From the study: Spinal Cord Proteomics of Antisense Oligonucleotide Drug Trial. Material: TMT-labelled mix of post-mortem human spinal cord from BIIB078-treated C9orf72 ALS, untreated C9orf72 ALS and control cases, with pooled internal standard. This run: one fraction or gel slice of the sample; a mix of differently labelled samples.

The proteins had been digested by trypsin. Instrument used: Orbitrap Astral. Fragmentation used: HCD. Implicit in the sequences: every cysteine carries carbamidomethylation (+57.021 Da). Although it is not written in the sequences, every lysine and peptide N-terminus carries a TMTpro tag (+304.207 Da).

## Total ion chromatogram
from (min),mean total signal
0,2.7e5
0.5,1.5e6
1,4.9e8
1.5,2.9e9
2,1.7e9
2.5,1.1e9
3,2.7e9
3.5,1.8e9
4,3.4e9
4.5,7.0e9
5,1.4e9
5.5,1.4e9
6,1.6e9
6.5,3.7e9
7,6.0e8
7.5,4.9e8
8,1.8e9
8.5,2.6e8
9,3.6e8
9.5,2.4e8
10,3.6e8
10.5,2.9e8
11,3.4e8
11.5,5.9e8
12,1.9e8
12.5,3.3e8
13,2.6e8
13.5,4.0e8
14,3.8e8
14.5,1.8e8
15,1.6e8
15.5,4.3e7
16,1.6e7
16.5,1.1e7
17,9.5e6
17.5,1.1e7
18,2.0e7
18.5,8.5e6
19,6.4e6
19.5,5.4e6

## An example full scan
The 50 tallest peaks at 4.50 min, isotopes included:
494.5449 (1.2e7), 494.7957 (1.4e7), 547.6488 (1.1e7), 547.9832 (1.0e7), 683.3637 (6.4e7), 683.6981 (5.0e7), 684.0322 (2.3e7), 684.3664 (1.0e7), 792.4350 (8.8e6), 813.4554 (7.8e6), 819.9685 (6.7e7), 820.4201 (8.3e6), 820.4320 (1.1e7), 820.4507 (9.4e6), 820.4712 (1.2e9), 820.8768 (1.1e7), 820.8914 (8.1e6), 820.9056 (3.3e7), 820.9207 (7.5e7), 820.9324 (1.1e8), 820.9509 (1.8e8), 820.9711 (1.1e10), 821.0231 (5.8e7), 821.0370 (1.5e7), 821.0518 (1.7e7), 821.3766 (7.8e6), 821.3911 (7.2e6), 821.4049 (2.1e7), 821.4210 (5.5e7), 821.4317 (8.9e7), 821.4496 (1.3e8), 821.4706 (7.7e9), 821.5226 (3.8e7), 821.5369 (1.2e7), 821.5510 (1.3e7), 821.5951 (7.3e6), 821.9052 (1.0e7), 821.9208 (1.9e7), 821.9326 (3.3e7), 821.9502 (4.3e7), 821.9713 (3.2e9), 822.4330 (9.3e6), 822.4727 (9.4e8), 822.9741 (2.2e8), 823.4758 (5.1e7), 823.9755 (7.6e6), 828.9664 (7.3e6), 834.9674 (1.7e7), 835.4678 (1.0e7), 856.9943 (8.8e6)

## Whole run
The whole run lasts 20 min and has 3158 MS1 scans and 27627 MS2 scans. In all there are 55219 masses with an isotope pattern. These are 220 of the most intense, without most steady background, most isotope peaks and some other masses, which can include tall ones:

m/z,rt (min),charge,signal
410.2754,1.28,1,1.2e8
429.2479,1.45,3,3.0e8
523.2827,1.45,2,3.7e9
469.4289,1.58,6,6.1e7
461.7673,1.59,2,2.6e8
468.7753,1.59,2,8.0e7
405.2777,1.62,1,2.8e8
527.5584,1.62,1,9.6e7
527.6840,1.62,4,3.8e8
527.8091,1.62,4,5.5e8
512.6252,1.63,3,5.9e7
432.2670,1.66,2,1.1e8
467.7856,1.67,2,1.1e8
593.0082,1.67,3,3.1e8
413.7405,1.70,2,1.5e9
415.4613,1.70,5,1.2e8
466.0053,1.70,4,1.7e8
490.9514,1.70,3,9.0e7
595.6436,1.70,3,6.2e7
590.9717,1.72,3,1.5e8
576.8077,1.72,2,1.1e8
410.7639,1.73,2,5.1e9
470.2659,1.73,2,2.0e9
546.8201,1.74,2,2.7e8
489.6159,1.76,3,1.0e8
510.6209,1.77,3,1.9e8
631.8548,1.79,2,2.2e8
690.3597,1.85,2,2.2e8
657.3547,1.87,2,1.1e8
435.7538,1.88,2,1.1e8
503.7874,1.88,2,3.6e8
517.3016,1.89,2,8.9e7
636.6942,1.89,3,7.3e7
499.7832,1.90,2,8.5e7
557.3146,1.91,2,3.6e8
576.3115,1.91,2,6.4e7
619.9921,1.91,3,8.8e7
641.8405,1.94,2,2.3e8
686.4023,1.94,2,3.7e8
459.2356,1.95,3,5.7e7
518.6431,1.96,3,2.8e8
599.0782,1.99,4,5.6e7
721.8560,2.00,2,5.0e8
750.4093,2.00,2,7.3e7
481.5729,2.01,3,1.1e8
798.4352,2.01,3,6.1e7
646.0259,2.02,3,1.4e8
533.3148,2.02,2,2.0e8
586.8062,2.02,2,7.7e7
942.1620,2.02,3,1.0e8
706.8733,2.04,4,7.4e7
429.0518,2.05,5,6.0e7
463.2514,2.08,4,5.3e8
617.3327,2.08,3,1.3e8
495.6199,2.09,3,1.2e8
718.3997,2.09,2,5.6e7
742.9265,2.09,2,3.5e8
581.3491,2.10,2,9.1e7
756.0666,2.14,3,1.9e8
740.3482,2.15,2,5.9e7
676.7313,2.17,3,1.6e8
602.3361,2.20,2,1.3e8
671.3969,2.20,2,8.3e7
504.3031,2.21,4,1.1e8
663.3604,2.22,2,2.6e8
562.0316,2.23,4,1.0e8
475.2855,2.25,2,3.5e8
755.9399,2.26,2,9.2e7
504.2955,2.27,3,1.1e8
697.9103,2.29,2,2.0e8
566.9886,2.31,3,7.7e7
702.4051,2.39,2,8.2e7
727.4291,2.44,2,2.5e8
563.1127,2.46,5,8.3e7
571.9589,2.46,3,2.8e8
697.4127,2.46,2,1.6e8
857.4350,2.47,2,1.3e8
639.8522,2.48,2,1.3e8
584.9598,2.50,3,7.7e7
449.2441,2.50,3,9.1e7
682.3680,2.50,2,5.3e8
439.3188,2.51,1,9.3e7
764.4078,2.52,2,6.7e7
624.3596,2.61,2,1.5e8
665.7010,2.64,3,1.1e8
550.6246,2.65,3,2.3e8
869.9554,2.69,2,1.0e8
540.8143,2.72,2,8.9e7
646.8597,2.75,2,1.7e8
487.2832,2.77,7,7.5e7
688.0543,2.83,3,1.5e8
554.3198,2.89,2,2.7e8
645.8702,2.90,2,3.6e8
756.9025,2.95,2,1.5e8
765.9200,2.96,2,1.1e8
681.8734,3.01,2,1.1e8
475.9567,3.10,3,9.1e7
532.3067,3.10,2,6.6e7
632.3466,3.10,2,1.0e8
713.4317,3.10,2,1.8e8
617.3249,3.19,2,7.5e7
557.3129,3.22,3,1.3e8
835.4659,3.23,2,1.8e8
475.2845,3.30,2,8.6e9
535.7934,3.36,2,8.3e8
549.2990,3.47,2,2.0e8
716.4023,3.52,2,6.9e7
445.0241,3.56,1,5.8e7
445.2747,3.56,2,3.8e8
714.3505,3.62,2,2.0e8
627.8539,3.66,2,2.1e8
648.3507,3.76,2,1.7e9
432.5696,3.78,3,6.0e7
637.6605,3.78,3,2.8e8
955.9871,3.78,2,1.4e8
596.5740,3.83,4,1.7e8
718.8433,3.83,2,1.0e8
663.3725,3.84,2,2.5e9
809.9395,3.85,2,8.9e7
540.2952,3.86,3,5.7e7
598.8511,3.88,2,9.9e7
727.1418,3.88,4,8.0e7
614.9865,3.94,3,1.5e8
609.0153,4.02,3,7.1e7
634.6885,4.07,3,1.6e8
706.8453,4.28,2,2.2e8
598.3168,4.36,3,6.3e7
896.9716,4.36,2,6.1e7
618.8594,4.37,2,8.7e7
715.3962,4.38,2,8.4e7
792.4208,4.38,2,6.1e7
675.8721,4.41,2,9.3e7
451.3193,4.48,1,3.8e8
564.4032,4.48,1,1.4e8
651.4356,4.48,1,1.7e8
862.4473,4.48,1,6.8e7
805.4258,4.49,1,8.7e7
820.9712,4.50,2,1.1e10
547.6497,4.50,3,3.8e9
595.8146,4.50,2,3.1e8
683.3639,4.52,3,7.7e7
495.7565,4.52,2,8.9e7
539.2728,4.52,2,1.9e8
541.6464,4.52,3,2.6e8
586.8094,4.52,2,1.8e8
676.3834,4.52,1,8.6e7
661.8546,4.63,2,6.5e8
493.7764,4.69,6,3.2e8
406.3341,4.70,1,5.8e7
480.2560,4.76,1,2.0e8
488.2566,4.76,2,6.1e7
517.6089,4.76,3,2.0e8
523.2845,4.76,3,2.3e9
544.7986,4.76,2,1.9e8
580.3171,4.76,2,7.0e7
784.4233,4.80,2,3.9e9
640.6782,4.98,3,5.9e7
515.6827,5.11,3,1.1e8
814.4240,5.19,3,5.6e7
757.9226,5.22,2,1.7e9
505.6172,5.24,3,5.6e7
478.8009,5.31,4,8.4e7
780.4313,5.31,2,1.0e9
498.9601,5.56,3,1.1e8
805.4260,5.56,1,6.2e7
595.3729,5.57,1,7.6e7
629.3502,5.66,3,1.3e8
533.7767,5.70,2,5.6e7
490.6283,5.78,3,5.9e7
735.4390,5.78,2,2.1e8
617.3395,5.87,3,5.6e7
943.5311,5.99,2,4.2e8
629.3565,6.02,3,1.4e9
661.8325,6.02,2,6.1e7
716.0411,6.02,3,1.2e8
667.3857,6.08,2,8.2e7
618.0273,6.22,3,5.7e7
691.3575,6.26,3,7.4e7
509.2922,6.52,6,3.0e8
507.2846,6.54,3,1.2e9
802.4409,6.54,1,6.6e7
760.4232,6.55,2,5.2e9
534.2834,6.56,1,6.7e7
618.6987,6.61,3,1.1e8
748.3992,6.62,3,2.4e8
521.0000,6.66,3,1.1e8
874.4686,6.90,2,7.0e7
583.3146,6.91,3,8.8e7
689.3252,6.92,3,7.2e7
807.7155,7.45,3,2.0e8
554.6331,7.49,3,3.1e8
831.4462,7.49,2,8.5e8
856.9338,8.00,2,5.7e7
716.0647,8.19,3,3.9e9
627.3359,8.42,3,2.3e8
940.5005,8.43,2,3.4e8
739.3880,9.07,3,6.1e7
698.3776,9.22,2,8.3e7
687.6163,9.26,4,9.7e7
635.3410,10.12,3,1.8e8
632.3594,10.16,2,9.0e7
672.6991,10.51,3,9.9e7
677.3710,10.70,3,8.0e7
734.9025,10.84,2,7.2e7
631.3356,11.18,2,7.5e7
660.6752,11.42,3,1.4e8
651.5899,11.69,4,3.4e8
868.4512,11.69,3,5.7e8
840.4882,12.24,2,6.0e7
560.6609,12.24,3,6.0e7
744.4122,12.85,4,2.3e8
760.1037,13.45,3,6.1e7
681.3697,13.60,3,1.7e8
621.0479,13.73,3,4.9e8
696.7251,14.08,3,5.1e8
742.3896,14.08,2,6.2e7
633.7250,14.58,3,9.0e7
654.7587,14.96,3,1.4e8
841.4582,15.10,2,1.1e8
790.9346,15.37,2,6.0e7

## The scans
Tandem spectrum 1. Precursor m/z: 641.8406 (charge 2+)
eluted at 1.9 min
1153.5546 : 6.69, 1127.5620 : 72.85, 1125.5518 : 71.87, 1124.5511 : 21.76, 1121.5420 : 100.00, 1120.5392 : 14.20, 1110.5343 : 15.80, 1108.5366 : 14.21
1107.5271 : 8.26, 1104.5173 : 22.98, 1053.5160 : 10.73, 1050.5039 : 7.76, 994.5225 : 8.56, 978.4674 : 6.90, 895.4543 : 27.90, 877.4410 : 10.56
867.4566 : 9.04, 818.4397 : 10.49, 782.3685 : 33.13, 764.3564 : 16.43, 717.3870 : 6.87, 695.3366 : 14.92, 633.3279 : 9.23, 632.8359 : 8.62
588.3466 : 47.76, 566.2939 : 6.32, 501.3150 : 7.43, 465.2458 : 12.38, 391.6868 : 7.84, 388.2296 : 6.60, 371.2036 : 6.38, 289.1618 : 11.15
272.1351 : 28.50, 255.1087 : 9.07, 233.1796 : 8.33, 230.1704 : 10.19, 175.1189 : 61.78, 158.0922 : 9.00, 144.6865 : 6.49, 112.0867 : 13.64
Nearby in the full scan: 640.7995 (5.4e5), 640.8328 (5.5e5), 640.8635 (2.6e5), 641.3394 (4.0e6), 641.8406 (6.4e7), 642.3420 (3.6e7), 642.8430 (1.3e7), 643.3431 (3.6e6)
Peak identities: 175.12 y1 +R; 289.16 y2 +N; 388.23 y3 +V; 501.32 y4 +L; 588.35 y5 +S; 717.39 y6 +E; 818.44 y7 +T; 465.25 b1 +C; 566.29 b2 +T; 695.34 b3 +E; 782.37 b4 +S; 895.45 b5 +L; 994.52 b6 +V; 158.09 y1-NH3; 272.14 y2-NH3; 371.20 y3-NH3; 764.36 b4-H2O; 877.44 b5-H2O; 867.46 a5; 632.84 parent-H2O 2+; 633.33 parent-NH3 2+; 112.09 imm(R-NH3)
Likeliest peptide: CTESLVNR
ID confidence: confident, 99%

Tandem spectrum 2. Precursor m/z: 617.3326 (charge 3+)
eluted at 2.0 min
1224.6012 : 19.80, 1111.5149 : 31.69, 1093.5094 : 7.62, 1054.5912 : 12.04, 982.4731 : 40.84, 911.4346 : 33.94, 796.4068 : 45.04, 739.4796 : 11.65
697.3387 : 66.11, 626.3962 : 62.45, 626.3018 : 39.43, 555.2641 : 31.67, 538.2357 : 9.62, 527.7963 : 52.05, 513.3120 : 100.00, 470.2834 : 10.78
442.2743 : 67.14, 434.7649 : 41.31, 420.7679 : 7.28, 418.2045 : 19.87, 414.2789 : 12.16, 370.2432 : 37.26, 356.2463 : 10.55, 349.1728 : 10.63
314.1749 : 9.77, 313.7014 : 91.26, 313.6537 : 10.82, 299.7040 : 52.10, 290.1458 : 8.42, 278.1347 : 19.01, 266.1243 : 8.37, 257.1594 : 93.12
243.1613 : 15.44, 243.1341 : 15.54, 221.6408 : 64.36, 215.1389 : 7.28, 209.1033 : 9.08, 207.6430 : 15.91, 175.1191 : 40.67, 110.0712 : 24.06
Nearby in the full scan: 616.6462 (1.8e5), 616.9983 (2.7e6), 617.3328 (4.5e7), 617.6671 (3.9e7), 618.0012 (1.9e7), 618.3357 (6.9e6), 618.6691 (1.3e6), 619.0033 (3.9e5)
Peak identities: 175.12 y1 +R; 290.15 y2 +D; 418.20 y3 +Q; 555.26 y4 +H; 278.13 y4 2+; 626.30 y5 +A; 313.65 y5 2+; 697.34 y6 +A; 349.17 y6 2+; 796.41 y7 +V; 911.43 y8 +D; 982.47 y9 +A; 1111.51 y10 +E; 1224.60 y11 +L; 442.27 b1 +H; 221.64 b1 2+; 513.31 b2 +A; 257.16 b2 2+; 626.40 b3 +L; 313.70 b3 2+; 739.48 b4 +L; 370.24 b4 2+; 434.76 b5 2+ +E; 470.28 b6 2+ +A; 1054.59 b7 +D; 527.80 b7 2+; 538.24 y4-NH3; 1093.51 y10-H2O; 414.28 a1; 209.10 int. AH; 215.14 int. LE-CO; 243.13 int. LE; 266.12 int. HQ; 110.07 imm(H)
Likeliest peptide: HALLEADVAAHQDR
ID confidence: confident, 99%

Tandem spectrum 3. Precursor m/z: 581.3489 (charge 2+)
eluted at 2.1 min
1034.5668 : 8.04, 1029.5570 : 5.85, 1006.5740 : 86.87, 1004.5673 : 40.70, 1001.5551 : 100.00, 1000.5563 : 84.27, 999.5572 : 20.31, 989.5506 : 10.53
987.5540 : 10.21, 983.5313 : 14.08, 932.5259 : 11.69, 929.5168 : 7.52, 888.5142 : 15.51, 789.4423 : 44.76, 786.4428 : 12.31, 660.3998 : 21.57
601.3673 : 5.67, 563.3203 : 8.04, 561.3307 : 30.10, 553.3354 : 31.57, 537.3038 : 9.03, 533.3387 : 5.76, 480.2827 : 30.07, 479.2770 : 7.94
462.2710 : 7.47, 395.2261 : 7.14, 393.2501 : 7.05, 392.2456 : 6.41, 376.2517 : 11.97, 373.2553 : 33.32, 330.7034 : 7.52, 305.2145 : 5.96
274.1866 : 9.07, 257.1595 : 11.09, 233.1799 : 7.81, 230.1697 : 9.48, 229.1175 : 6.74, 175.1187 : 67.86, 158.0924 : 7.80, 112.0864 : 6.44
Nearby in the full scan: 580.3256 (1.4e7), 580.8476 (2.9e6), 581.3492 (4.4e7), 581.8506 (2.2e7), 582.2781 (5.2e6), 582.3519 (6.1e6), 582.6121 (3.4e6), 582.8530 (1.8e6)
Peak identities: 175.12 y1 +R; 274.19 y2 +V; 373.26 y3 +V; 601.37 y5 +VE; 786.44 y7 +GQ; 376.25 b1 +A; 561.33 b3 +GQ; 660.40 b4 +V; 789.44 b5 +E; 888.51 b6 +V; 158.09 y1-NH3; 257.16 y2-NH3; 533.34 a3; 112.09 imm(R-NH3); 305.21 whole tag
Likeliest peptide: AGQVEVVR
ID confidence: confident, 99%

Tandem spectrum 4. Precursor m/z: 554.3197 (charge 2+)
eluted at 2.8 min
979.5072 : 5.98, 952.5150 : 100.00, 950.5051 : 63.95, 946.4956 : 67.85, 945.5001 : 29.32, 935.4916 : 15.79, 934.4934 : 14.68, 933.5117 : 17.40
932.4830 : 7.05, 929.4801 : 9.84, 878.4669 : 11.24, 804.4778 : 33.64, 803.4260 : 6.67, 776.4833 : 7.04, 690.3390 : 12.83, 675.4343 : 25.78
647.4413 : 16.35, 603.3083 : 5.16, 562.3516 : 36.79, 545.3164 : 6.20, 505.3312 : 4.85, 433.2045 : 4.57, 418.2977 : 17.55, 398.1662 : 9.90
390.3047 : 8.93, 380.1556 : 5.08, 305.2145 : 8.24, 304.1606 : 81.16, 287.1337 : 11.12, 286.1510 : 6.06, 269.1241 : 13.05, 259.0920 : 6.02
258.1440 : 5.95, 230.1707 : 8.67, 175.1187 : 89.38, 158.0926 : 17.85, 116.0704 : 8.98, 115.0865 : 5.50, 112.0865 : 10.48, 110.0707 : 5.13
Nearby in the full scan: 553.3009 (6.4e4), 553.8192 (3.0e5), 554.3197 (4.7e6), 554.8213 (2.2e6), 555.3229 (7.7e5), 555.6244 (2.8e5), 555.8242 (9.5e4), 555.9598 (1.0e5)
Peak identities: 175.12 y1 +R; 304.16 y2 +E; 433.20 y3 +E; 603.31 y5 +GI; 690.34 y6 +S; 418.30 b1 +L; 505.33 b2 +S; 562.35 b3 +G; 675.43 b4 +I; 804.48 b5 +E; 933.51 b6 +E; 158.09 y1-NH3; 286.15 y2-H2O; 287.13 y2-NH3; 390.30 a1; 647.44 a4; 776.48 a5; 545.32 parent-H2O 2+; 258.14 int. SGI; 259.09 int. EE; 112.09 imm(R-NH3); 305.21 whole tag
Likeliest peptide: LSGIEER
ID confidence: confident, 99%

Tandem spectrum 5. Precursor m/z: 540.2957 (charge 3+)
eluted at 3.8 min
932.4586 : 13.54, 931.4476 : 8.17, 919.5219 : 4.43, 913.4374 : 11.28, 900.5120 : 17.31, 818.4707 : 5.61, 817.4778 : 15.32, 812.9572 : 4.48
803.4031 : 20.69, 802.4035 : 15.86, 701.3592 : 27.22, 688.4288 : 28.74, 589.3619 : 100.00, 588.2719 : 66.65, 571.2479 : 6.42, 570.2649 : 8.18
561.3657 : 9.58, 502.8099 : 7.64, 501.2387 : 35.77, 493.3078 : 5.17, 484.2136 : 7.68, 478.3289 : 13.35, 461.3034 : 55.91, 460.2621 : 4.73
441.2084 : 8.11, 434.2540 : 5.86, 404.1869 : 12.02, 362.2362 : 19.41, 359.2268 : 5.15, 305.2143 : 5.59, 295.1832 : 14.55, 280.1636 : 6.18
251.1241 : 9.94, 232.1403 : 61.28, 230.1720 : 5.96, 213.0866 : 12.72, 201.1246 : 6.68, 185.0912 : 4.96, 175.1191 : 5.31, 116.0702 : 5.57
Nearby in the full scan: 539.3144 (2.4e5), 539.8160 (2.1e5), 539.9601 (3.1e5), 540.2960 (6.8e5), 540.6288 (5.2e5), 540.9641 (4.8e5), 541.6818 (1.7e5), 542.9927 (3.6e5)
Peak identities: 175.12 y1 +R; 232.14 y2 +G; 404.19 y4 +GD; 501.24 y5 +P; 251.12 y5 2+; 588.27 y6 +S; 701.36 y7 +I; 802.40 y8 +T; 931.45 y9 +E; 362.24 b1 +G; 461.30 b2 +V; 589.36 b3 +Q; 688.43 b4 +V; 817.48 b5 +E; 484.21 y5-NH3; 570.26 y6-H2O; 571.25 y6-NH3; 913.44 y9-H2O; 900.51 b6-H2O; 561.37 a3; 185.09 int. SP; 201.12 int. IS; 305.21 whole tag
Likeliest peptide: GVQVETISPGDGR
ID confidence: confident, 99%

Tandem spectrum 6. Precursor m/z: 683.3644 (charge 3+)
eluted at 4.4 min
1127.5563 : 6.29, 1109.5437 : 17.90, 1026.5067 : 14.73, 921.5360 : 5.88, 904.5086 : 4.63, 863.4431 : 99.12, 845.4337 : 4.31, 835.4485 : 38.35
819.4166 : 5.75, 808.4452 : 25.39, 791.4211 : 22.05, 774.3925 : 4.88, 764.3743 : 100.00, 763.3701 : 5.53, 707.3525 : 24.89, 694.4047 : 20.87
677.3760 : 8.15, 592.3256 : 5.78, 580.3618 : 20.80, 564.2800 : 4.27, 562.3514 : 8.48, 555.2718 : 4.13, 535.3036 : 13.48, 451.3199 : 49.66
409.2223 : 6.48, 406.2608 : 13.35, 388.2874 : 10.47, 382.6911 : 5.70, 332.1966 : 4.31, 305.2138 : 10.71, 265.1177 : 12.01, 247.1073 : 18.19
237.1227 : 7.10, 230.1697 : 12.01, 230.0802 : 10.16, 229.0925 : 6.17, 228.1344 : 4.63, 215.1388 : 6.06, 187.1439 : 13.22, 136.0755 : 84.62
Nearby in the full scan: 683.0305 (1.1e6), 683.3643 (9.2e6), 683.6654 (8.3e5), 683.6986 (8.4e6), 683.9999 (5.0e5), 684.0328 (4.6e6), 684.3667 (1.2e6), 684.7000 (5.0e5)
Peak identities: 451.32 y1 +K; 580.36 y2 +E; 694.40 y3 +N; 808.45 y4 +N; 921.54 y5 +L; 406.26 b1 +T; 535.30 b2 +E; 592.33 b3 +G; 707.35 b4 +D; 764.37 b5 +G; 863.44 b6 +V; 1026.51 b7 +Y; 1127.56 b8 +T; 562.35 y2-H2O; 677.38 y3-NH3; 791.42 y4-NH3; 904.51 y5-NH3; 845.43 b6-H2O; 1109.54 b8-H2O; 835.45 a6; 187.14 int. TL-CO; 215.14 int. TL; 228.13 int. LN; 229.09 int. NN; 237.12 int. YT-CO; 247.11 int. YT-H2O; 265.12 int. YT; 136.08 imm(Y); 305.21 whole tag
Likeliest peptide: TEGDGVYTLNNEK
ID confidence: confident, 99%

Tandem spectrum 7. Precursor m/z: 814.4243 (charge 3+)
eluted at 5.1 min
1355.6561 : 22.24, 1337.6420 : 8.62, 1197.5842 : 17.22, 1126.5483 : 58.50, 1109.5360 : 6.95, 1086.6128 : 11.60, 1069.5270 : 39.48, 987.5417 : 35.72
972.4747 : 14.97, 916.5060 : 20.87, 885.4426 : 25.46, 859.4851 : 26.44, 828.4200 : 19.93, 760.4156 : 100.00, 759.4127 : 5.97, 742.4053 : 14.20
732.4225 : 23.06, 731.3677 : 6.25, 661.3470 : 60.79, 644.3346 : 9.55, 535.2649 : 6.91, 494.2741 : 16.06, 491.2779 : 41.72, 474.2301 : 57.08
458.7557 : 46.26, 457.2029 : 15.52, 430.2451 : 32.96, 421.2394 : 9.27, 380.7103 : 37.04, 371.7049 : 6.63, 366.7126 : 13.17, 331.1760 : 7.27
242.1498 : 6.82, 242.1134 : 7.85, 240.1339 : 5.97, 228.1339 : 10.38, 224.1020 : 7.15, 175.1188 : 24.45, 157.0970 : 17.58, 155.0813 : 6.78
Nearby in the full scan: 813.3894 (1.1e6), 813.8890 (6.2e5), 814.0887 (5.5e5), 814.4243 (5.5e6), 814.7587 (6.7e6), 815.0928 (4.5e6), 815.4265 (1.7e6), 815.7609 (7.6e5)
Peak identities: 175.12 y1 +R; 474.23 y4 +P(+15.99)GE; 644.33 y6 +GL; 731.37 y7 +S; 828.42 y8 +P; 885.44 y9 +G; 972.47 y10 +S; 1069.53 y11 +P; 535.26 y11 2+; 1126.55 y12 +G; 1197.58 y13 +A; 1355.66 y15 +GT; 491.28 b2 +GE; 661.35 b4 +P(+15.99)G; 760.42 b5 +V; 859.49 b6 +V; 916.51 b7 +G; 987.54 b8 +A; 1086.61 b9 +V; 457.20 y4-NH3; 1337.64 y15-H2O; 742.41 b5-H2O; 732.42 a5; 155.08 int. GP; 157.10 int. GV; 224.10 int. GPS-H2O; 228.13 int. VGA; 242.11 int. GPS
Likeliest peptide: GEP(+15.99)GVVGAVGTAGPSGPSGLP(+15.99)GER
ID confidence: likely, 75%

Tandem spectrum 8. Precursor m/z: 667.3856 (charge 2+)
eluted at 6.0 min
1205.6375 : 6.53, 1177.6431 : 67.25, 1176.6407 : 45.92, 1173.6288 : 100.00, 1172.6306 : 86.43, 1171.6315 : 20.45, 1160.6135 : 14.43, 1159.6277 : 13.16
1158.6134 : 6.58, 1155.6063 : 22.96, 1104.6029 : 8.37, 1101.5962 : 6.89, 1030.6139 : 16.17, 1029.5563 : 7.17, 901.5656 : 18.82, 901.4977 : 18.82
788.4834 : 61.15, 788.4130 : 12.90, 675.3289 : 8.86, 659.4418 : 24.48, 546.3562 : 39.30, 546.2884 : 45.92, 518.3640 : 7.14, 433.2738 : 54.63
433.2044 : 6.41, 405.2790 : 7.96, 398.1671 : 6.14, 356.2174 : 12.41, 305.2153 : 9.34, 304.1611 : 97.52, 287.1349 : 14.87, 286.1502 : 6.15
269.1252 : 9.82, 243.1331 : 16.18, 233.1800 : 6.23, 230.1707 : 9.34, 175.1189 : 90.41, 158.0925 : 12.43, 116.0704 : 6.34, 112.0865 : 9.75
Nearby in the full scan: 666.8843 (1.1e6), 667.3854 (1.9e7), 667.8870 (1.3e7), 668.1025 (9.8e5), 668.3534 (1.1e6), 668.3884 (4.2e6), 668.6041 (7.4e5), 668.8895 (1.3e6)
Peak identities: 175.12 y1 +R; 304.16 y2 +E; 433.20 y3 +E; 546.29 y4 +L; 675.33 y5 +E; 788.41 y6 +L; 901.50 y7 +I; 433.27 b1 +Q; 546.36 b2 +I; 659.44 b3 +L; 788.48 b4 +E; 901.57 b5 +L; 1030.61 b6 +E; 158.09 y1-NH3; 286.15 y2-H2O; 287.13 y2-NH3; 405.28 a1; 518.36 a2; 243.13 int. LE; 356.22 int. ILE; 112.09 imm(R-NH3); 305.22 whole tag
Likeliest peptide: QILELEER
ID confidence: confident, 99%

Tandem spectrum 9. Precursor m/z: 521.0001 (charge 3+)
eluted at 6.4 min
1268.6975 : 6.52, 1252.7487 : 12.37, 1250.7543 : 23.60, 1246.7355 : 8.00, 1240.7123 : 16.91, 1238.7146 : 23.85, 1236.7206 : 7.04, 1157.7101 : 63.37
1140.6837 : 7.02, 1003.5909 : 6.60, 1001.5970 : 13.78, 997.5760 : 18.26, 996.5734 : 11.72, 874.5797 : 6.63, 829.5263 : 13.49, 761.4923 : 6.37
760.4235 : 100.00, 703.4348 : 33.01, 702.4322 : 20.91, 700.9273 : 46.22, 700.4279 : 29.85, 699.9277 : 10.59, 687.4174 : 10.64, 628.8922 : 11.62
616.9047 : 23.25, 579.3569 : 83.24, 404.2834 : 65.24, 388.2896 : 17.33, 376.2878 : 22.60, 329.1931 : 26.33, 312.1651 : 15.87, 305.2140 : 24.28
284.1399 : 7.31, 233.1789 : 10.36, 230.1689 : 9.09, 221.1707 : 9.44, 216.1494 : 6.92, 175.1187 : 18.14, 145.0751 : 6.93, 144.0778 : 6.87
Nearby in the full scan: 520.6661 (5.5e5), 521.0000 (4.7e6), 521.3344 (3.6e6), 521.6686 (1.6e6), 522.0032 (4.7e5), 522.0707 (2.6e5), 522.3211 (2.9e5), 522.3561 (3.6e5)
Peak identities: 175.12 y1 +R; 329.19 y3 +PG; 761.49 y4 +K; 874.58 y5 +L; 1157.71 y7 +PW; 579.36 y7 2+; 404.28 b1 +V; 687.42 b3 +PW; 616.90 b5 2+ +LK; 312.17 y3-NH3; 1140.68 y7-NH3; 376.29 a1; 284.14 int. PW; 829.53 int. PWLK; 305.21 whole tag
Likeliest peptide: VPWLKPGR
ID confidence: confident, 99%

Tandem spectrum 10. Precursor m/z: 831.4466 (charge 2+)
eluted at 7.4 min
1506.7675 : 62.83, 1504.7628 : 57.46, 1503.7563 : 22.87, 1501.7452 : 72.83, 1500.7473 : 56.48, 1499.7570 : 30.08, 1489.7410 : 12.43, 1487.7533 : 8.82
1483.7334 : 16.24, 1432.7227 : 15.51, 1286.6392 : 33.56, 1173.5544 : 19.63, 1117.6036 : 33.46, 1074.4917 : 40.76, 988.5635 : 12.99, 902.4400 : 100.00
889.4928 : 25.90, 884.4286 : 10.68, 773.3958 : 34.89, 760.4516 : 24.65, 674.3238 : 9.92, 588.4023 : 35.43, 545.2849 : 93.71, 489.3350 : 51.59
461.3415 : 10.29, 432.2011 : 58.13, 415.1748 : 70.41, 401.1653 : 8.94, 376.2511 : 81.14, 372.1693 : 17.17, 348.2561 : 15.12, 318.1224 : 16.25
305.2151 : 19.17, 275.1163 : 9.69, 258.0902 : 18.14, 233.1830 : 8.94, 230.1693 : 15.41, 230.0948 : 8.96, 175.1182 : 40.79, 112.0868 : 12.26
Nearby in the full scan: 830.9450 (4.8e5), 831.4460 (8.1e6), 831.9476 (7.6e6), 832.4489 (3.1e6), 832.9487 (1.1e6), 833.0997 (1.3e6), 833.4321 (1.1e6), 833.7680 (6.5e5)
Peak identities: 175.12 y1 +R; 432.20 y3 +PC; 545.28 y4 +L; 674.32 y5 +E; 773.40 y6 +V; 902.44 y7 +E; 1074.49 y9 +GD; 1173.55 y10 +V; 1286.64 y11 +L; 376.25 b1 +A; 489.34 b2 +L; 588.40 b3 +V; 760.45 b5 +GD; 889.49 b6 +E; 988.56 b7 +V; 1117.60 b8 +E; 318.12 y2-NH3; 415.17 y3-NH3; 884.43 y7-H2O; 348.26 a1; 461.34 a2; 230.09 int. PC-CO; 258.09 int. PC; 401.17 int. VGDE; 112.09 imm(R-NH3); 305.22 whole tag
Likeliest peptide: ALVGDEVELPCR
ID confidence: confident, 99%

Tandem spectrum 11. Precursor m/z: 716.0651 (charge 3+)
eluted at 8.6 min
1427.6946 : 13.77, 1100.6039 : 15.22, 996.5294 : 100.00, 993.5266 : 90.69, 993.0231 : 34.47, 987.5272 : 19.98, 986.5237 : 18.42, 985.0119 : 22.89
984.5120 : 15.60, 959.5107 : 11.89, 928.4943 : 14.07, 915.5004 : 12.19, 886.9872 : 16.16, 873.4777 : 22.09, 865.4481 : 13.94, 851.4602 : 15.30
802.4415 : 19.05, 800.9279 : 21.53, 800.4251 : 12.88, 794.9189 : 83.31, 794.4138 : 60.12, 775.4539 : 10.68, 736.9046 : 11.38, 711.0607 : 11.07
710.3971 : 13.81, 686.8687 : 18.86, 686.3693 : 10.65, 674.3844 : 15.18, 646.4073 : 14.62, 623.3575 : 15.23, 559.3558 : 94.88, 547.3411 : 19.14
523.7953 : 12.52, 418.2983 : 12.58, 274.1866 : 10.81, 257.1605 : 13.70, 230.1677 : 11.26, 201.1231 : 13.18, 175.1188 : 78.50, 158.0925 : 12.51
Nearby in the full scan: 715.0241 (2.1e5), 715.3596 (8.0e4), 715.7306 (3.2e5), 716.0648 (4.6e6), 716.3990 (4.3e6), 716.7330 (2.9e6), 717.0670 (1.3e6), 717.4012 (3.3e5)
Peak identities: 175.12 y1 +R; 274.19 y2 +V; 559.36 y5 +LAT; 674.38 y6 +D; 802.44 y7 +Q; 873.48 y8 +A; 1100.60 y10 +NL; 686.37 y12 2+ +RD; 800.43 y14 2+ +VE; 418.30 b1 +L; 547.34 b2 +E; 646.41 b3 +V; 775.45 b4 +E; 523.80 b6 2+ +RD; 736.90 b10 2+; 794.41 b11 2+ +D; 158.09 y1-NH3; 257.16 y2-NH3; 928.49 b14-NH3 2+; 201.12 int. TV; 794.92 b11 2+ isotope; 800.93 y14 2+ isotope
Likeliest peptide: LEVERDNLAQDLATVR
ID confidence: confident, 99%

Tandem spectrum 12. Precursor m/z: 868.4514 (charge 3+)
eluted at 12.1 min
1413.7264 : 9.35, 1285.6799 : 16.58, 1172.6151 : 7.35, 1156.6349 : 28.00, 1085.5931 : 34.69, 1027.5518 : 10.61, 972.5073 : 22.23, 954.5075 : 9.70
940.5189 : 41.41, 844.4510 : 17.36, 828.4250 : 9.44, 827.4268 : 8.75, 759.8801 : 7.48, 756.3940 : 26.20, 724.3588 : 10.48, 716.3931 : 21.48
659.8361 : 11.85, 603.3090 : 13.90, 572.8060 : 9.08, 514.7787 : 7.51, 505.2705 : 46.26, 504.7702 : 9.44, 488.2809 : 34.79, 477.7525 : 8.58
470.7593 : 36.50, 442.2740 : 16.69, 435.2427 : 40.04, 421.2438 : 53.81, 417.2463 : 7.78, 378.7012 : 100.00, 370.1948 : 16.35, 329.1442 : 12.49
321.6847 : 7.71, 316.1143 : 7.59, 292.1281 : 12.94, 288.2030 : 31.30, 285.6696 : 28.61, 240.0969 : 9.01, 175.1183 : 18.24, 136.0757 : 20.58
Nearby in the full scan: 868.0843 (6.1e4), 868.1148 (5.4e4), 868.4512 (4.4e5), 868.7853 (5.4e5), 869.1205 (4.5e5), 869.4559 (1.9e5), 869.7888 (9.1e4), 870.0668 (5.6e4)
Peak identities: 175.12 y1 +R; 288.20 y2 +L; 417.25 y3 +E; 488.28 y4 +A; 603.31 y5 +D; 716.39 y6 +L; 844.45 y7 +Q; 972.51 y8 +Q; 1085.59 y9 +I; 1156.63 y10 +A; 1285.68 y11 +E; 1413.73 y12 +Q; 442.27 b1 +H; 285.67 b2 2+ +Q; 756.39 b4 +AD; 378.70 b4 2+; 435.24 b5 2+ +I; 940.52 b6 +A; 470.76 b6 2+; 1027.55 b7 +S; 659.84 b9 2+ +YQ; 724.36 b10 2+ +E; 759.88 b11 2+ +A; 827.43 y7-NH3; 954.51 y8-H2O; 477.75 y8-H2O 2+; 370.19 b4-NH3 2+; 505.27 b7-H2O 2+; 1172.62 b8-H2O; 292.13 int. YQ; 316.11 int. DAE; 329.14 int. QEA; 136.08 imm(Y)
Likeliest peptide: HQADIASYQEAIQQLDAELR
ID confidence: confident, 99%

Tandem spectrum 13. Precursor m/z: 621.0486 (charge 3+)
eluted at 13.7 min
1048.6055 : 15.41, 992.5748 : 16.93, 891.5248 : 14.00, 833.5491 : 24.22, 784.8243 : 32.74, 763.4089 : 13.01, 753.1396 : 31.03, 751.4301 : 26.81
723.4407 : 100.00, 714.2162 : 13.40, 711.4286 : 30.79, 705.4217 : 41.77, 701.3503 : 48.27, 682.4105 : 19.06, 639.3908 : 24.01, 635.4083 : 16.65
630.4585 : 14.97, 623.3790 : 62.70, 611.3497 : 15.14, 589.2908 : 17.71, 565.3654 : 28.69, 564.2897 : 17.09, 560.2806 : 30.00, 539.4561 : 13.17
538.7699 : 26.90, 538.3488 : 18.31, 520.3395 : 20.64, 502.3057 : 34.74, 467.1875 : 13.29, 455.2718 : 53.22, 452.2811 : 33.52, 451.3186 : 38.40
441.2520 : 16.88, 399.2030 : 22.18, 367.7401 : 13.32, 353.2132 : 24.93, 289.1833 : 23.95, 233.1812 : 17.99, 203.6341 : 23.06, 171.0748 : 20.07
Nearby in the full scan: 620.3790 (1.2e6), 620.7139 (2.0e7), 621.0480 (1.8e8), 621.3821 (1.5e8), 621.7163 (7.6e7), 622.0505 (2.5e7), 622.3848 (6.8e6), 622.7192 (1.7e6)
Peak identities: 451.32 y1 +K; 538.35 y2 +S; 639.39 y3 +T; 705.42 y11 2+; 452.28 b1 +F; 565.37 b2 +L; 723.44 b4 +AS; 520.34 y2-H2O; 367.74 y4-H2O 2+; 833.55 y5-H2O; 891.52 b6-H2O; 992.57 b7-H2O
Likeliest peptide: FLASVSTVLTSK
ID confidence: confident, 99%

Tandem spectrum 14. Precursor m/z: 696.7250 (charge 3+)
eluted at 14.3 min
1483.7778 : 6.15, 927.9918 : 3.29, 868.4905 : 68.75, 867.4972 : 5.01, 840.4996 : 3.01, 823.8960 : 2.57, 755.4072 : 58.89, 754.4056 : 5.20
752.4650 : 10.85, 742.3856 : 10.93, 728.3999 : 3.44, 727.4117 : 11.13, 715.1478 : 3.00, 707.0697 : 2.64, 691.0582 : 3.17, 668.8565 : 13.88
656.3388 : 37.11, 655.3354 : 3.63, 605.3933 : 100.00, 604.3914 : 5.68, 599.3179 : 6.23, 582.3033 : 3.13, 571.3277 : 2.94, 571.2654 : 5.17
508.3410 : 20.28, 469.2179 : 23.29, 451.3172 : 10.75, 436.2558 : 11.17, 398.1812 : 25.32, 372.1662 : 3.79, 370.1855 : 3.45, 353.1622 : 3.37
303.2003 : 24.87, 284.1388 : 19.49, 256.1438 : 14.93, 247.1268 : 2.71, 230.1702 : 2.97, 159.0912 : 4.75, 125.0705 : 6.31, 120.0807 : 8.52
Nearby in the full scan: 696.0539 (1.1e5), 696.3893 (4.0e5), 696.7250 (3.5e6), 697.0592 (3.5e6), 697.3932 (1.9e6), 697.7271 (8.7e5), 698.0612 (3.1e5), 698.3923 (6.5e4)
Peak identities: 451.32 y1 +K; 508.34 y2 +G; 605.39 y3 +P; 303.20 y3 2+; 752.47 y4 +F; 436.26 b1 +M; 599.32 b2 +Y; 656.34 b3 +G; 755.41 b4 +V; 868.49 b5 +L; 1483.78 b10; 571.33 a2; 727.41 a4; 840.50 a5; 256.14 int. PW-CO; 284.14 int. PW; 372.17 int. WNA; 398.18 int. PWN; 469.22 int. PWNA; 120.08 imm(F); 159.09 imm(W)
Likeliest peptide: MYGVLPWNAFPGK
ID confidence: confident, 99%

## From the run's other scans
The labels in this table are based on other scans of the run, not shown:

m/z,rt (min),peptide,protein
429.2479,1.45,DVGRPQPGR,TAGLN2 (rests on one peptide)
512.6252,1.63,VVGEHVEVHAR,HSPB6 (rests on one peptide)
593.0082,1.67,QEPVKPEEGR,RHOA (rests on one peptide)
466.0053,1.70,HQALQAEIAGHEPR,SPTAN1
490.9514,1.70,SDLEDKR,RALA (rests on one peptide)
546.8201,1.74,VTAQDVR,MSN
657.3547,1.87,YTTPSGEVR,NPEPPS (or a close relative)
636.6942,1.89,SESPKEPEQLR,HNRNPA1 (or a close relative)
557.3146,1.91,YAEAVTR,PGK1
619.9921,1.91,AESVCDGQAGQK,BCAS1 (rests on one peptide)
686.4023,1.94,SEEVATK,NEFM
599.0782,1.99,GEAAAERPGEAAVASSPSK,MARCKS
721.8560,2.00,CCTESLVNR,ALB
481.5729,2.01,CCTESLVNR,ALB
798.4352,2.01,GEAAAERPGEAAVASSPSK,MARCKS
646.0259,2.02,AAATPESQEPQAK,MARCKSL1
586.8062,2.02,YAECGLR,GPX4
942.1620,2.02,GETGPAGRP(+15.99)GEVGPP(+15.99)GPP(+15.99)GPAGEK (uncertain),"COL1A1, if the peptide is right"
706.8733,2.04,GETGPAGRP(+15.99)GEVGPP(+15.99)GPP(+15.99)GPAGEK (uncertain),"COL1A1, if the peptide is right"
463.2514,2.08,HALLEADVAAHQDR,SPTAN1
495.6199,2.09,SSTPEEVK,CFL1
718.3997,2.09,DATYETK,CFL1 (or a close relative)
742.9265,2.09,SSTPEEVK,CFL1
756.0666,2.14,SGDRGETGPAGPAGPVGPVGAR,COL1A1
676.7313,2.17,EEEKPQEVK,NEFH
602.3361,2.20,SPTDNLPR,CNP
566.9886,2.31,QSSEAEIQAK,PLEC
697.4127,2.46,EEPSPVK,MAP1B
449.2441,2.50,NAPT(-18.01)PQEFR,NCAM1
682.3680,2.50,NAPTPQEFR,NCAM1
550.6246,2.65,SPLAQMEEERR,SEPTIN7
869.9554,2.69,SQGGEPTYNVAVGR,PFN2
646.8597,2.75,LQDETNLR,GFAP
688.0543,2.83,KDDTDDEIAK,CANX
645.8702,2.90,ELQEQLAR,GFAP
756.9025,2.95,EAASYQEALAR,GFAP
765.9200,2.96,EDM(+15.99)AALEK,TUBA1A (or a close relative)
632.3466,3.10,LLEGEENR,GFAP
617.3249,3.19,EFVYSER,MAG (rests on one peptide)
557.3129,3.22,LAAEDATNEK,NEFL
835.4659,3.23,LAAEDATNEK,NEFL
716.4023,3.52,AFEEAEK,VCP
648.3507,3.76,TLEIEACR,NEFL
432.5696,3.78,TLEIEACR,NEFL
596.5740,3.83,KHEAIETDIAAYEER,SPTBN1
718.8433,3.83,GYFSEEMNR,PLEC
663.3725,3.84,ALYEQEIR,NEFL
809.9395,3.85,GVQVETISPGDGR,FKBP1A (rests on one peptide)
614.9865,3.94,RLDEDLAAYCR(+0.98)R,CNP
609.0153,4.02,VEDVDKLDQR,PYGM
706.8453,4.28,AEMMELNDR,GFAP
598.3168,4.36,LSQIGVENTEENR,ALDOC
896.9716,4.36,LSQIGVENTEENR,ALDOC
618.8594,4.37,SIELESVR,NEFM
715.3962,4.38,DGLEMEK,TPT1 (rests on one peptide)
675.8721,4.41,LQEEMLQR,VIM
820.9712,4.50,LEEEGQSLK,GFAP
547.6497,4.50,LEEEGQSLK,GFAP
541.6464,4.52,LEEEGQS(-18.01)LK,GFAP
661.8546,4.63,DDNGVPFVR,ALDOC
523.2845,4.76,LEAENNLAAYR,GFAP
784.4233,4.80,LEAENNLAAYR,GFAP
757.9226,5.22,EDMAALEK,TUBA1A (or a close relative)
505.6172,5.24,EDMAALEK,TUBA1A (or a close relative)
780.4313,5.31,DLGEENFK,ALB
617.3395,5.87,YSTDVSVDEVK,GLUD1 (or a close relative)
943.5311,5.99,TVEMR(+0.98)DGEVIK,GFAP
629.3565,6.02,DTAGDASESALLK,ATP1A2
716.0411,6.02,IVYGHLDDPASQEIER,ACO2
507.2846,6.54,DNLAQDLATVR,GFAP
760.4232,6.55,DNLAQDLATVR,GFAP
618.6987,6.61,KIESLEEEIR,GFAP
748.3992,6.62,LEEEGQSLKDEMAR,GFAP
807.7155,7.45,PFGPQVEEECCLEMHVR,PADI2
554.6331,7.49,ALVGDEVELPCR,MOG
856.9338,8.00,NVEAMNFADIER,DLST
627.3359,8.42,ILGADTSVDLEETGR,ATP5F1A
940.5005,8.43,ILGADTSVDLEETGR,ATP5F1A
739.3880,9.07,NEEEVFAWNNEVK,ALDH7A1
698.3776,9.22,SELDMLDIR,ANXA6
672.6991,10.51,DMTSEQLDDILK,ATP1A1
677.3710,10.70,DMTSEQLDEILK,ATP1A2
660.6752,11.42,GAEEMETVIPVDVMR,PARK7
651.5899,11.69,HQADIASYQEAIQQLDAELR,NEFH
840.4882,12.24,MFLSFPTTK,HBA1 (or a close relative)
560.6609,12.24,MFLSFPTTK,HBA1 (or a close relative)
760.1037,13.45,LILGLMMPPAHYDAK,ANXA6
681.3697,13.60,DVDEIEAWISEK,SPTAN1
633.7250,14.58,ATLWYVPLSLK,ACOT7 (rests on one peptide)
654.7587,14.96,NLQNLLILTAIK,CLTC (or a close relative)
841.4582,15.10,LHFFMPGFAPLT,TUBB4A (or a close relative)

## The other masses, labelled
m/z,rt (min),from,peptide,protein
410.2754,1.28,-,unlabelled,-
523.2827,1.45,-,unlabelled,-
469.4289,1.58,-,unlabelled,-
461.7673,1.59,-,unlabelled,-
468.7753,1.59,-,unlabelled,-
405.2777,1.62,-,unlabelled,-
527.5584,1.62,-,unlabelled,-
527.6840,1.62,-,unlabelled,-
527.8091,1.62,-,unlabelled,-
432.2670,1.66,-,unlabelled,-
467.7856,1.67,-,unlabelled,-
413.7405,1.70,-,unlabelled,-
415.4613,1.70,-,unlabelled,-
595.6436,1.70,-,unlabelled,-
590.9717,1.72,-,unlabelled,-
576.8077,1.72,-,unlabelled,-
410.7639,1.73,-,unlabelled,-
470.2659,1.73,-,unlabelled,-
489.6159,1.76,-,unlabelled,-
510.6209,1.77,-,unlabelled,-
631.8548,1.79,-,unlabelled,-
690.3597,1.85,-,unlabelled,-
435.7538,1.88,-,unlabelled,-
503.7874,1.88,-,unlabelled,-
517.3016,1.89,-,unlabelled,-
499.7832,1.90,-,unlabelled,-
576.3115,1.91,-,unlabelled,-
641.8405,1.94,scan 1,CTESLVNR,ALB
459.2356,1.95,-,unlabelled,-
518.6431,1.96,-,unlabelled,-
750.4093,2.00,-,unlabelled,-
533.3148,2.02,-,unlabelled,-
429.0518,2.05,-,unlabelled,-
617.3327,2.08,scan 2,HALLEADVAAHQDR,SPTAN1
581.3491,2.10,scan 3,AGQVEVVR,ANK2
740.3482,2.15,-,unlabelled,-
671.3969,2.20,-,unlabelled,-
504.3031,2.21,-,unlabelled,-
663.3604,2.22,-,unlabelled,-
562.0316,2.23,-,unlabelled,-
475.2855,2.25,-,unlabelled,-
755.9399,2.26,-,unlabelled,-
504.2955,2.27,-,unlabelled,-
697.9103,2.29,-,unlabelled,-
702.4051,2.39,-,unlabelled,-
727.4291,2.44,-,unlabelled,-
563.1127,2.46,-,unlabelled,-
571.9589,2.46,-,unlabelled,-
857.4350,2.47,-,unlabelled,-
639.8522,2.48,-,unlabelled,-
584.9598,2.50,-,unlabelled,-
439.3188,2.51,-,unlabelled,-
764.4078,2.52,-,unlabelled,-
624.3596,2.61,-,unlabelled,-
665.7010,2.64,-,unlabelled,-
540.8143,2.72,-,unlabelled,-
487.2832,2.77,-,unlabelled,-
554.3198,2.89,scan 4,LSGIEER,SPTBN1
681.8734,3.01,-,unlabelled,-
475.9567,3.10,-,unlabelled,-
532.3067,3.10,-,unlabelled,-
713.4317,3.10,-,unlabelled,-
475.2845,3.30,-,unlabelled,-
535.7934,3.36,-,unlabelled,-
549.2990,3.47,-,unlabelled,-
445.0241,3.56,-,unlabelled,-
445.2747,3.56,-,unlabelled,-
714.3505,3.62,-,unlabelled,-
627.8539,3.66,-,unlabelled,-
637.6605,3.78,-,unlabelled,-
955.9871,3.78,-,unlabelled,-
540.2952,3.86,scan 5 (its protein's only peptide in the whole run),GVQVETISPGDGR,FKBP1A (rests on one peptide)
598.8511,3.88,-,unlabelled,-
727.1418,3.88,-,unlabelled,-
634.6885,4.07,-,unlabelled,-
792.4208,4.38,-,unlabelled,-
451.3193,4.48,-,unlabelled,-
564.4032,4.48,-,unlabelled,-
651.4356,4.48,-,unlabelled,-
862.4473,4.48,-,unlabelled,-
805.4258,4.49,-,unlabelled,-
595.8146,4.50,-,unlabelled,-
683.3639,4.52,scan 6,TEGDGVYTLNNEK,HP
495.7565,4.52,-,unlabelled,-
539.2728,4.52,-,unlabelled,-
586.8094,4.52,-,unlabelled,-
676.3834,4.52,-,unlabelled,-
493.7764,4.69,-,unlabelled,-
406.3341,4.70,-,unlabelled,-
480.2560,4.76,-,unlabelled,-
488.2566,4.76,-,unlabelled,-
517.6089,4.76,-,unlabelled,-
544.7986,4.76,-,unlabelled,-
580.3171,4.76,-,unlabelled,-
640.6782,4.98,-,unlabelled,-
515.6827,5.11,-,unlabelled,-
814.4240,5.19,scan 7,GEP(+15.99)GVVGAVGTAGPSGPSGLP(+15.99)GER (uncertain),"COL1A2, if the peptide is right"
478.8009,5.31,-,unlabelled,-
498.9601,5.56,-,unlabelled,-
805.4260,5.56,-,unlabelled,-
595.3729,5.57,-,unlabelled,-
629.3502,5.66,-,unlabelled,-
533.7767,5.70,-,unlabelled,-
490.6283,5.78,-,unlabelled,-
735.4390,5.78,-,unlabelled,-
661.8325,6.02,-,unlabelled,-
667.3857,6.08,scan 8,QILELEER,INA
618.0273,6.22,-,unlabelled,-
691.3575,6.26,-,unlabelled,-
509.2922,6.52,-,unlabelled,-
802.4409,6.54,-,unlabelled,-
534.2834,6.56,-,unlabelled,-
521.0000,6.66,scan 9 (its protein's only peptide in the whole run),VPWLKPGR,MBP (rests on one peptide)
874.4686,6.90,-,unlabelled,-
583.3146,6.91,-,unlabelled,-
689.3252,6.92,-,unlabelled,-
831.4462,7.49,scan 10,ALVGDEVELPCR,MOG
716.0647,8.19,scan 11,LEVERDNLAQDLATVR,GFAP
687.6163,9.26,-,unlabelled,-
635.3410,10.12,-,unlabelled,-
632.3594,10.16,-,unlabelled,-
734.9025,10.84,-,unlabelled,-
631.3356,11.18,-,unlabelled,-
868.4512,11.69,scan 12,HQADIASYQEAIQQLDAELR,NEFH
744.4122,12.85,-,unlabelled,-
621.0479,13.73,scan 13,FLASVSTVLTSK,HBA1 (or a close relative)
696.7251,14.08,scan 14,MYGVLPWNAFPGK,PLP1
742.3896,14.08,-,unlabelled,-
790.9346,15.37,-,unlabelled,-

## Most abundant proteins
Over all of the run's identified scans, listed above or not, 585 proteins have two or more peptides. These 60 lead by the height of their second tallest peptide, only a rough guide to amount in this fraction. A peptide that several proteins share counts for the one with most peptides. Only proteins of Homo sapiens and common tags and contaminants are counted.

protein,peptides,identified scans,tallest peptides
"Glial fibrillary acidic protein (GFAP, P14136)",41,195,1.1e10 5.2e9 3.9e9
"Neurofilament light polypeptide (NEFL, P07196)",19,31,2.5e9 1.7e9 1.8e8
"Albumin (ALB, P02768)",19,32,1.0e9 5.0e8 2.3e8
"Spectrin beta chain, non-erythrocytic 1 (SPTBN1, Q01082)",23,33,3.0e8 2.7e8 1.7e8
"Hemoglobin subunit alpha (HBA1, P69905)",8,31,4.9e8 2.5e8 6.0e7
"Spectrin alpha chain, non-erythrocytic 1 (SPTAN1, Q13813)",32,52,5.3e8 1.7e8 1.7e8
"Neurofilament heavy polypeptide (NEFH, P12036)",19,32,5.7e8 1.6e8 3.8e7
"2',3'-cyclic-nucleotide 3'-phosphodiesterase (CNP, P09543)",9,13,1.6e9 1.5e8 1.3e8
"Moesin (MSN, P26038)",7,10,2.7e8 1.5e8 2.2e6
"Collagen alpha-1(I) chain (COL1A1, P02452)",7,11,1.9e8 1.0e8 6.4e6
"Neurofilament medium polypeptide (NEFM, P07197)",16,28,3.7e8 8.7e7 1.4e7
"Sodium/potassium-transporting ATPase subunit alpha-2 (ATP1A2, P50993)",5,10,1.4e9 8.0e7 1.9e6
"Plectin (PLEC, Q15149)",29,46,1.0e8 7.7e7 3.3e7
"Fructose-bisphosphate aldolase C (ALDOC, P09972)",7,9,6.5e8 6.3e7 1.3e7
"Annexin A6 (ANXA6, P08133)",10,18,8.3e7 6.1e7 9.0e5
"Cofilin-1 (CFL1, P23528)",10,14,3.5e8 5.6e7 3.2e7
"Actin, cytoplasmic 2 (ACTG1, P63261)",11,15,7.2e7 4.8e7 1.9e7
"Calreticulin (CALR, P27797)",6,7,3.4e8 4.2e7 2.7e7
"Aconitate hydratase, mitochondrial (ACO2, Q99798)",5,6,1.2e8 4.0e7 1.2e6
"Myelin proteolipid protein (PLP1, P60201)",9,40,5.1e8 3.8e7 3.1e6
"Collagen alpha-2(I) chain (COL1A2, P08123)",6,7,5.6e7 3.5e7 6.2e6
"Clathrin heavy chain 1 (CLTC, Q00610)",12,24,1.4e8 3.4e7 7.9e6
"Fibrinogen alpha chain (FGA, P02671)",4,6,3.2e7 2.9e7 2.3e6
"Microtubule-associated protein 1B (MAP1B, P46821)",19,23,1.6e8 2.8e7 1.2e7
"Annexin A5 (ANXA5, P08758)",5,9,4.9e7 2.7e7 1.6e7
"Cytoplasmic dynein 1 heavy chain 1 (DYNC1H1, Q14204)",17,24,3.2e7 2.6e7 4.8e6
"Guanine nucleotide-binding protein G(i) subunit alpha-1 (GNAI1, P63096)",3,4,3.6e7 2.6e7 1.9e6
"Methanethiol oxidase (SELENBP1, Q13228)",5,9,3.1e7 2.4e7 3.6e6
"Talin-1 (TLN1, Q9Y490)",3,4,3.5e7 2.3e7 9.8e5
"Hemoglobin subunit beta (HBB, P68871)",12,21,5.1e7 2.1e7 1.5e7
"Dihydrolipoyllysine-residue succinyltransferase component of 2-oxoglutarate dehydrogenase complex, mitochondrial (DLST, P36957)",2,9,5.7e7 2.1e7
"Dihydropyrimidinase-related protein 2 (DPYSL2, Q16555)",5,8,2.7e7 2.1e7 1.1e7
"Fructose-bisphosphate aldolase A (ALDOA, P04075)",6,8,2.4e7 2.0e7 6.0e6
"60 kDa heat shock protein, mitochondrial (HSPD1, P10809)",4,7,4.9e7 2.0e7 1.2e6
"Neuroblast differentiation-associated protein AHNAK (AHNAK, Q09666)",22,32,2.8e7 1.9e7 1.8e7
"Trifunctional enzyme subunit alpha, mitochondrial (HADHA, P40939)",3,4,5.2e7 1.9e7 5.2e6
"Succinyl-CoA:3-ketoacid coenzyme A transferase 1, mitochondrial (OXCT1, P55809)",2,6,2.7e7 1.8e7
"Tyrosine-protein phosphatase non-receptor type substrate 1 (SIRPA, P78324)",2,3,5.2e7 1.8e7
"Neural cell adhesion molecule 1 (NCAM1, P13591)",10,15,5.3e8 1.7e7 1.6e7
"Myristoylated alanine-rich C-kinase substrate (MARCKS, P29966)",8,12,6.1e7 1.7e7 1.2e7
"Synaptosomal-associated protein 25 (SNAP25, P60880)",5,12,4.4e7 1.6e7 7.4e6
"Kinesin-like protein KIF21A (KIF21A, Q7Z4S6)",3,7,1.6e7 1.6e7 1.2e6
"Fibrillin-1 (FBN1, P35555)",10,15,4.6e7 1.4e7 3.6e6
"Myelin P2 protein (PMP2, P02689)",6,9,1.7e7 1.4e7 5.1e6
"Septin-7 (SEPTIN7, Q16181)",5,10,2.3e8 1.3e7 6.2e6
"Alpha-aminoadipic semialdehyde dehydrogenase (ALDH7A1, P49419)",4,8,6.1e7 1.2e7 3.9e6
"Formin-like protein 2 (FMNL2, Q96PY5)",3,6,5.2e7 1.2e7 1.3e6
"Carnosine synthase 1 (CARNS1, A5YM72)",3,5,4.8e7 1.2e7 1.4e6
"Phosphoglycerate kinase 1 (PGK1, P00558)",4,4,3.6e8 1.2e7 1.0e6
"Tubulin-folding cofactor B (TBCB, Q99426)",3,4,1.7e7 1.2e7 8.9e5
"Septin-4 (SEPTIN4, O43236)",2,3,2.5e7 1.1e7
"Vitamin D-binding protein (GC, P02774)",3,4,1.8e7 1.0e7 3.4e5
"Complement C4-A (C4A, P0C0L4) (or a close relative)",2,3,1.0e7 1.0e7
"Pre-B-cell leukemia transcription factor-interacting protein 1 (PBXIP1, Q96AQ6)",2,3,4.0e7 1.0e7
"Annexin A2 (ANXA2, P07355) (or a close relative)",3,4,1.0e7 9.8e6 2.6e5
"Synemin (SYNM, O15061)",6,10,1.2e7 9.7e6 4.7e6
"Gamma-glutamylcyclotransferase (GGCT, O75223)",2,4,1.2e7 9.4e6
"Filamin-A (FLNA, P21333)",9,11,6.6e7 9.3e6 2.7e6
"Tubulin polymerization-promoting protein family member 3 (TPPP3, Q9BW30)",5,9,4.7e7 9.0e6 7.3e6
"Ankyrin-2 (ANK2, Q01484)",16,17,9.1e7 8.9e6 3.7e6